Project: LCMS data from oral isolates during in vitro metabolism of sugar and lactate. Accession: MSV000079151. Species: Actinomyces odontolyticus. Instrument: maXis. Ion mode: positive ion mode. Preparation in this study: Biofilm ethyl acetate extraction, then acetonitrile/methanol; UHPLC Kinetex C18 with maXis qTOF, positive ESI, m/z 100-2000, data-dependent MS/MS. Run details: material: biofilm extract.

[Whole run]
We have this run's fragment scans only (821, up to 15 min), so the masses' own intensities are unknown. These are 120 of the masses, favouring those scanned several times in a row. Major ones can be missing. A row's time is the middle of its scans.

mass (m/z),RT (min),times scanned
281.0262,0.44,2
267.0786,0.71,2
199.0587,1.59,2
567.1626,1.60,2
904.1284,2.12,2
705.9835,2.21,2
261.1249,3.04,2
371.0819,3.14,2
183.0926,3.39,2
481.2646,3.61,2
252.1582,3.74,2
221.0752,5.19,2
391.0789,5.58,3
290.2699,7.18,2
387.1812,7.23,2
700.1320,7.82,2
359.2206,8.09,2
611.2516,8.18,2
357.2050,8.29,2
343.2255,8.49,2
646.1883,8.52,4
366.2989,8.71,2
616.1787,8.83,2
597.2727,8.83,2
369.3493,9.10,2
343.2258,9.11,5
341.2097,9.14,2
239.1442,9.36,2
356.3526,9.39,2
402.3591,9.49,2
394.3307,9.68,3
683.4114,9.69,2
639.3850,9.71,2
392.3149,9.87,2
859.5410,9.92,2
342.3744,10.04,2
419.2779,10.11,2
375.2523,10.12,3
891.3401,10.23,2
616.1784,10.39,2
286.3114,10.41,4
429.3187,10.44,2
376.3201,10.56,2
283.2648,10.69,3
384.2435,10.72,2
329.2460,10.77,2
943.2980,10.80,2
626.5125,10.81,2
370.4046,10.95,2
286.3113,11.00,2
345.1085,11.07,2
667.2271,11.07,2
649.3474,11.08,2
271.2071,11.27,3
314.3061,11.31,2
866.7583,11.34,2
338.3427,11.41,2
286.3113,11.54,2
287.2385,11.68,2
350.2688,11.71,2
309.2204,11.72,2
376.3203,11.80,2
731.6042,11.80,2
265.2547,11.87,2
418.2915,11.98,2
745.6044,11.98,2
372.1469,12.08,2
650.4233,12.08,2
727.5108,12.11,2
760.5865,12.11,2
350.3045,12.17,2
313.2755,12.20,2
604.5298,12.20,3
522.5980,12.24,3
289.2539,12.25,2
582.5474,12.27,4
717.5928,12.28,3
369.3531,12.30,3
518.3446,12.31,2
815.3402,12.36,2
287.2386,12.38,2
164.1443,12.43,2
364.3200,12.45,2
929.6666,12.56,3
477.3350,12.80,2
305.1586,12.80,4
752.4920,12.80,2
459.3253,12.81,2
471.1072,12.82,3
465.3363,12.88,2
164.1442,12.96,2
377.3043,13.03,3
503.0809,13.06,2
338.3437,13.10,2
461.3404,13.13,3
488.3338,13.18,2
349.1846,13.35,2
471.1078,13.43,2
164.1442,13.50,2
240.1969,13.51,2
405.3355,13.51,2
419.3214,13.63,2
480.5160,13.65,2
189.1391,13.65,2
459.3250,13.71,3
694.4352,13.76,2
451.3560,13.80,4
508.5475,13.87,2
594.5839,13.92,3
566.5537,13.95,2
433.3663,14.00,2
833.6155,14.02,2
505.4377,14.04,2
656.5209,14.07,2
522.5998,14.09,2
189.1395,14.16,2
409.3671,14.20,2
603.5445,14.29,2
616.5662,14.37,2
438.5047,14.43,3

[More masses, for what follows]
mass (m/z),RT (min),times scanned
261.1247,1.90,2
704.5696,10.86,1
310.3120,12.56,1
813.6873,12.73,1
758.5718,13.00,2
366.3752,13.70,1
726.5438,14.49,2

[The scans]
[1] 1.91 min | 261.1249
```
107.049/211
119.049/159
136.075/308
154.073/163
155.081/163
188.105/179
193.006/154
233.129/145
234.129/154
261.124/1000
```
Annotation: [M+H]+ of C14H16N2O3; a weak lead is cyclo(tyrosyl-prolyl), O=C1NC(Cc2ccc(O)cc2)C(=O)N2CCCC12 or something close to it. Confidence 0.56.
Annotated peaks:
- 107.049: C7H7O+
- 119.049: C8H7O+
- 136.075: C8H10NO+
- 155.081: C7H11N2O2+
- 188.105: C12H14NO+ (C2H3NO2 lost)
- 233.129: C13H17N2O2+ (CO lost)
- 261.124: C14H17N2O3+ precursor

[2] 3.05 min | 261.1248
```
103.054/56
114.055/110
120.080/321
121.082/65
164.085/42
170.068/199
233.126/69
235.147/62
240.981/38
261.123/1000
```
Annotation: Ion C14H17N2O3+, likely [M+H]+ of C14H16N2O3; structure open. Confidence 0.77.
Annotated peaks:
- 103.054: C8H7+
- 114.055: C5H8NO2+
- 120.080: C8H10N+
- 233.126: C13H17N2O2+ (CO lost)
- 261.123: C14H17N2O3+ precursor
Possible structures for C14H16N2O3 [M+H]+ (probability):
- cyclo(Phe-4-Hyp), O=C1C(Cc2ccccc2)N=C(O)C2CC(O)CN12 15%
- none of these 85%

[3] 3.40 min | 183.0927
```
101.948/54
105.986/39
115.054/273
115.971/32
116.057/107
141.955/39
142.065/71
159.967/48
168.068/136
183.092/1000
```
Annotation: Tentatively Harman, Cc1nccc2c1[nH]c1ccccc12 (C12H10N2, [M+H]+). Confidence 0.56.
Annotated peaks:
- 115.054: C9H7+ (C3H4N2 lost)
- 142.065: C10H8N+ (C2H3N lost)
- 183.092: C12H11N2+ precursor
Possible structures for C12H10N2 [M+H]+ (probability):
- Harman, Cc1nccc2c1[nH]c1ccccc12 56%
- Marinoquinoline J, Cn1cc2nccc-2c2ccccc21 8%
- 2-methyl-1H-pyrrolo[2,3-f]quinoline, Cc1cc2ccc3ncccc3c2[nH]1 6%
- Marinoquinoline A, Cc1nc2ccccc2c2cc[nH]c12 6%
- none of these 24%

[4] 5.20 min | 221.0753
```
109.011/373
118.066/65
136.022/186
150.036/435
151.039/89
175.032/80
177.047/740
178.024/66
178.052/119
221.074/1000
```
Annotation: Likely 2-(4-Morpholinyl)benzothiazole, c1ccc2sc(N3CCOCC3)nc2c1 (C11H12N2OS, [M+H]+). Confidence 0.89.
Annotated peaks:
- 109.011: C6H5S+
- 118.066: C8H8N+
- 136.022: C7H6NS+ (*c1nc2ccccc2s1)
- 150.036: C8H8NS+ (C3H5NO lost)
- 175.032: C9H7N2S+ (C2H6O lost)
- 177.047: C9H9N2S+ (C2H4O lost)
- 221.074: C11H13N2OS+ precursor
Possible structures for C11H12N2OS [M+H]+ (probability):
- 2-(4-Morpholinyl)benzothiazole, c1ccc2sc(N3CCOCC3)nc2c1 89%
- none of these 11%

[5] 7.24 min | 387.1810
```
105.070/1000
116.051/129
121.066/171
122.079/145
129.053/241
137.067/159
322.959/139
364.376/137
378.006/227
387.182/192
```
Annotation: Ion C22H27O6+, likely [M+H]+ of C22H26O6; structure open. Some main peaks are unassigned, so the spectrum may be mixed.

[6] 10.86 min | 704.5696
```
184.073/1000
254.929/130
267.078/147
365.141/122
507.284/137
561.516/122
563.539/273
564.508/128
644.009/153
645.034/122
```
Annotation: A weak lead: PC O-31:1, C39H78NO7P, [M+H]+. A better scan would help confirm this. Confidence 0.65.
Annotated peaks:
- 184.073: C5H15NO4P+
- 563.539: C37H71O3+
- 564.508: C32H71NO4P+

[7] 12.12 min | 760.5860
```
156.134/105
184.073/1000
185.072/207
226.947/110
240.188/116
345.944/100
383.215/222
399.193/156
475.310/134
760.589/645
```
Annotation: PC 34:1, C42H82NO8P, [M+H]+; phosphatidylcholine by its class-specific fragments.

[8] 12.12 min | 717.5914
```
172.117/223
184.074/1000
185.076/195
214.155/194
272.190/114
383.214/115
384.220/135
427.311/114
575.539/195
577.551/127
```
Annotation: [M+H]+ of SM 35:1;O2, C40H81N2O6P (rule-based lipid annotation). Only the total of carbons and double bonds is known.

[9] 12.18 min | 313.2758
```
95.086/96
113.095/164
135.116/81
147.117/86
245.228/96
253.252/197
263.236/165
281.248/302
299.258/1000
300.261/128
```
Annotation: Ion C19H37O3+, likely [M+H]+ of C19H36O3; structure open. Confidence 0.89.
Annotated peaks:
- 95.086: C7H11+
- 113.095: C7H13O+
- 135.116: C10H15+
- 147.117: C11H15+
- 245.228: C18H29+
- 253.252: C17H33O+ (C2H4O2 lost)
- 263.236: C18H31O+
- 281.248: C18H33O2+ (CH4O lost)
- 299.258: C18H35O3+ (CH2 lost)
Possible structures for C19H36O3 [M+H]+ (probability):
- Methyl 10-oxooctadecanoate, CCCCCCCCC(=O)CCCCCCCCC(=O)OC 44%
- none of these 56%

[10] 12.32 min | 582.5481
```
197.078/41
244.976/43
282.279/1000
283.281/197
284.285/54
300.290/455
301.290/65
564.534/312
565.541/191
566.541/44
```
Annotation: Ion C36H72NO4+, likely [M+H]+ of C36H71NO4; structure open. Confidence 0.94.
Annotated peaks:
- 282.279: C18H36NO+
- 300.290: C18H38NO2+
- 564.534: C36H70NO3+ (H2O lost)

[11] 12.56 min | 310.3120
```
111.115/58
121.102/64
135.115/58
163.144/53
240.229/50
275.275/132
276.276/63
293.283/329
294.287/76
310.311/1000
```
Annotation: Likely the lipid FA 20:1 amide (C20H39NO, [M+H]+). Confidence 0.74.
Annotated peaks:
- 111.115: C8H15+
- 121.102: C9H13+
- 135.115: C10H15+
- 240.229: C15H30NO+ (C5H10 lost)
- 275.275: C20H35+ (H2O + NH3 lost)
- 293.283: C20H37O+ (NH3 lost)
- 310.311: C20H40NO+ precursor

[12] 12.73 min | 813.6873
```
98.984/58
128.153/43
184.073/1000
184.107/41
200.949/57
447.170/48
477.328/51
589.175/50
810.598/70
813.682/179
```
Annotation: sphingomyelin; SM 42:2;O2; C47H93N2O6P; [M+H]+.
Annotated peaks:
- 98.984: H4O4P+
- 184.073: C5H15NO4P+
- 184.107: C6H19NO3P+
- 477.328: C25H50O6P+
- 813.682: C47H94N2O6P+ precursor

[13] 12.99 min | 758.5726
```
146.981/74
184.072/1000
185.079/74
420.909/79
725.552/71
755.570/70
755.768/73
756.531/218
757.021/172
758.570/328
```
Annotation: Lipid PC 34:2 (C42H80NO8P, [M+H]+); chains and positions are not fixed. Confidence 1.00.
Annotated peaks:
- 184.072: C5H15NO4P+
- 185.079: C9H13O4+
- 758.570: C42H81NO8P+ precursor

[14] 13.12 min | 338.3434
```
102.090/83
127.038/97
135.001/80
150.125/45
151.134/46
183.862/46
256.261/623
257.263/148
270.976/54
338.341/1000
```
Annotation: Ion C22H44NO+, likely [M+H]+ of C22H43NO; structure open. Confidence 0.71.
Annotated peaks:
- 102.090: C5H12NO+
- 256.261: C16H34NO+ (C6H10 lost)
- 338.341: C22H44NO+ precursor

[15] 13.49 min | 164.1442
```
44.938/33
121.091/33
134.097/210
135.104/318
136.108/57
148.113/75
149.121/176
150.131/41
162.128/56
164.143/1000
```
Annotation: Ion C11H18N+, likely [M+H]+ of C11H17N; structure open. A better scan would help confirm this. Confidence 0.91.
Annotated peaks:
- 134.097: C9H12N+ (C2H6 lost)
- 148.113: C10H14N+ (CH4 lost)
- 164.143: C11H18N+ precursor

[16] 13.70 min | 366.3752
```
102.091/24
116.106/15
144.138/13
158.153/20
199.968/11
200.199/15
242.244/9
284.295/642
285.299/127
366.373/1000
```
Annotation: Likely N-cyclohexyloctadecanamide, CCCCCCCCCCCCCCCCCC(=O)NC1CCCCC1 or a close isomer (C24H47NO, [M+H]+). Confidence 0.76.
Annotated peaks:
- 284.295: C18H38NO+ (C6H10 lost)
- 366.373: C24H48NO+ precursor

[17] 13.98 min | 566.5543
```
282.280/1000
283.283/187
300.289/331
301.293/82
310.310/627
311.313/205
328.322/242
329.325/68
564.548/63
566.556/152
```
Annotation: Ion C36H72NO3+, likely [M+H]+ of C36H71NO3; structure open. Confidence 0.95. Likely class: Fatty Acyls.
Annotated peaks:
- 282.280: C18H36NO+
- 300.289: C18H38NO2+
- 310.310: C20H40NO+
- 328.322: C20H42NO2+
Possible structures for C36H71NO3 [M+H]+ (probability):
- N-hexadecanoyl-N-(2-hydroxyethyl)octadecanamide, CCCCCCCCCCCCCCCCCC(=O)N(CCO)C(=O)CCCCCCCCCCCCCCC 6%
- CCCCCCCCCCCCCCCCCC(=O)NCCOC(=O)CCCCCCCCCCCCCCC (in silico) 3%
- CCCCCCCCCCCCCCCCCC(=O)OCCNC(=O)CCCCCCCCCCCCCCC (in silico) 3%
- none of these 88%

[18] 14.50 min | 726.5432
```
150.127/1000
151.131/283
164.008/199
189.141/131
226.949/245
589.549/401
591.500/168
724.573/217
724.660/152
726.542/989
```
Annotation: Likely the lipid LPE 34:1 (C39H78NO7P, [M+Na]+). Another ion of the same compound would help confirm this. Confidence 0.70.
Annotated peaks:
- 150.127: C10H16N+
- 726.542: C39H78NNaO7P+ precursor

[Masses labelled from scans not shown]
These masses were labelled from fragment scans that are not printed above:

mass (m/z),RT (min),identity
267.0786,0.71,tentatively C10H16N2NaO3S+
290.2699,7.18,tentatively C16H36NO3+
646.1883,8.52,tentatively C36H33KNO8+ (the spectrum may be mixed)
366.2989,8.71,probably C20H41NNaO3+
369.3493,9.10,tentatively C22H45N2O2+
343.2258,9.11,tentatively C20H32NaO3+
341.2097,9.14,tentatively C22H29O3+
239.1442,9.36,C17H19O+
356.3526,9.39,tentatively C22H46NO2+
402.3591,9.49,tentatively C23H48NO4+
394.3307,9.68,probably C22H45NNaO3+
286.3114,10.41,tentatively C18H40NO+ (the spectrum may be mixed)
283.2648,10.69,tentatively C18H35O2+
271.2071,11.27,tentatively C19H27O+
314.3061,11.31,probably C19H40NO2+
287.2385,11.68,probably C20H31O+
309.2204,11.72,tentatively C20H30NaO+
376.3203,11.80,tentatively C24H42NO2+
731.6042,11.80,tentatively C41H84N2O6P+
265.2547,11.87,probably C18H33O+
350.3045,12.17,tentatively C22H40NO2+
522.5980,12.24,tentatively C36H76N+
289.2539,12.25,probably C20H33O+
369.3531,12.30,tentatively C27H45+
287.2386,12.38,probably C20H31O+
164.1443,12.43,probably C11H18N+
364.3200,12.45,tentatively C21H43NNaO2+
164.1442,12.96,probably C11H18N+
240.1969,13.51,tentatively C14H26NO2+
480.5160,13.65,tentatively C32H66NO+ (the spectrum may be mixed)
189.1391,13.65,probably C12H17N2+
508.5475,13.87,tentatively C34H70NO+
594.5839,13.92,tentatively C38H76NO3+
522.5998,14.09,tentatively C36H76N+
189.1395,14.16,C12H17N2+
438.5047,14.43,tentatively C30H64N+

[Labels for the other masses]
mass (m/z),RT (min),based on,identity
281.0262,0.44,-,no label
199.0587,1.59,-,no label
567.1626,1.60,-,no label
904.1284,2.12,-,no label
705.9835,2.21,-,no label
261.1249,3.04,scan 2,probably C14H16N2O3 [M+H]+
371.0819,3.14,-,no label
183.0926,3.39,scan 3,"tentatively Harman, C12H10N2 [M+H]+"
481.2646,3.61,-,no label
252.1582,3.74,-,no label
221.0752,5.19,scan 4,"likely 2-(4-Morpholinyl)benzothiazole, C11H12N2OS [M+H]+, usually a lab contaminant"
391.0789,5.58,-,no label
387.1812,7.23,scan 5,probably C22H26O6 [M+H]+ (the spectrum may be mixed)
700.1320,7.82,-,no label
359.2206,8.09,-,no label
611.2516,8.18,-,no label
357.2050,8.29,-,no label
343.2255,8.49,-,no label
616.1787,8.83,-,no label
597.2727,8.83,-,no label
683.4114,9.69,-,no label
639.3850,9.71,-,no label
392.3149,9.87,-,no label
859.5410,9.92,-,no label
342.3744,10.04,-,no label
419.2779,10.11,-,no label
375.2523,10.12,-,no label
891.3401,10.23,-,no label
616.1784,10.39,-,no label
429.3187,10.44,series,"likely a PEG-type polymer or detergent, one of a series 44.026 Da apart in neutral mass"
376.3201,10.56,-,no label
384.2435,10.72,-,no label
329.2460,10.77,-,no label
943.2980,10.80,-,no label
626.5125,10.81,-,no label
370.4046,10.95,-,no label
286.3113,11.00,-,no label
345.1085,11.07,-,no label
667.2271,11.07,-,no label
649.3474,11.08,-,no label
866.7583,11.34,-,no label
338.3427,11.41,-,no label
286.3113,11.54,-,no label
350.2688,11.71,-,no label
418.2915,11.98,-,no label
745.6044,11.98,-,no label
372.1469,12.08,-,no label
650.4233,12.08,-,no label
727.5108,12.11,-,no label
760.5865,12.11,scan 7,"PC 34:1, C42H82NO8P [M+H]+"
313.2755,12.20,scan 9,probably C19H36O3 [M+H]+
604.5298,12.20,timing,probably [M+Na]+ of the molecule that gives 582.5474 (C36H71NO4)
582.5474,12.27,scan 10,probably C36H71NO4 [M+H]+
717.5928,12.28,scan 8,"SM 35:1;O2, C40H81N2O6P [M+H]+"
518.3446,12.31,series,"likely a PEG-type polymer or detergent, one of a series 44.026 Da apart in neutral mass"
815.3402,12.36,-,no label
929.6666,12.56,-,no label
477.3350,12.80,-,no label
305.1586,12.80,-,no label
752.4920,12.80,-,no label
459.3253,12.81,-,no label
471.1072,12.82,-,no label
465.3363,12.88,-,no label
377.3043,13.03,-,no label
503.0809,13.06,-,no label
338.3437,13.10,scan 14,probably C22H43NO [M+H]+
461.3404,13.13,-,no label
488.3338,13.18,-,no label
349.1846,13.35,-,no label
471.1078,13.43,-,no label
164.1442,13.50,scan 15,probably C11H17N [M+H]+
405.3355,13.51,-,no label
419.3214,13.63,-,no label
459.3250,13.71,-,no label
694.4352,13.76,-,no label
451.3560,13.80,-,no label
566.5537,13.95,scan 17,probably C36H71NO3 [M+H]+
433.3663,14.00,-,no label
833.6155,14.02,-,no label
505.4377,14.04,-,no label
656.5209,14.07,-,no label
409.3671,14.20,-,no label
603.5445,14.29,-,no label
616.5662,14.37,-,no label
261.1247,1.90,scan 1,"tentatively cyclo(tyrosyl-prolyl) or an isomer, C14H16N2O3 [M+H]+"
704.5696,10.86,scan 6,"tentatively PC O-31:1, C39H78NO7P [M+H]+"
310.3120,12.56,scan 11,"likely FA 20:1 amide, C20H39NO [M+H]+"
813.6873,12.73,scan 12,"SM 42:2;O2, C47H93N2O6P [M+H]+"
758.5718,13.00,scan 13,"PC 34:2, C42H80NO8P [M+H]+"
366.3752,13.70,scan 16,"likely N-cyclohexyloctadecanamide or an isomer, C24H47NO [M+H]+, usually a lab contaminant"
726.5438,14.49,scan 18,"likely LPE 34:1, C39H78NO7P [M+Na]+"

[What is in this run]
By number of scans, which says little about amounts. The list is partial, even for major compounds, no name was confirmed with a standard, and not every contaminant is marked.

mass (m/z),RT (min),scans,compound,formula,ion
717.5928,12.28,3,SM 35:1;O2,C40H81N2O6P,[M+H]+
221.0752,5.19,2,"likely 2-(4-Morpholinyl)benzothiazole, usually a lab contaminant",C11H12N2OS,[M+H]+
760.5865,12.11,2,PC 34:1,C42H82NO8P,[M+H]+
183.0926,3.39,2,tentatively Harman,C12H10N2,[M+H]+
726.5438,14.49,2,likely LPE 34:1,C39H78NO7P,[M+Na]+
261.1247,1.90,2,tentatively cyclo(tyrosyl-prolyl) or an isomer,C14H16N2O3,[M+H]+
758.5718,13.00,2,PC 34:2,C42H80NO8P,[M+H]+
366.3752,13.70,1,"likely N-cyclohexyloctadecanamide or an isomer, usually a lab contaminant",C24H47NO,[M+H]+
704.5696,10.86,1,tentatively PC O-31:1,C39H78NO7P,[M+H]+
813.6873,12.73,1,SM 42:2;O2,C47H93N2O6P,[M+H]+
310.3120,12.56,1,likely FA 20:1 amide,C20H39NO,[M+H]+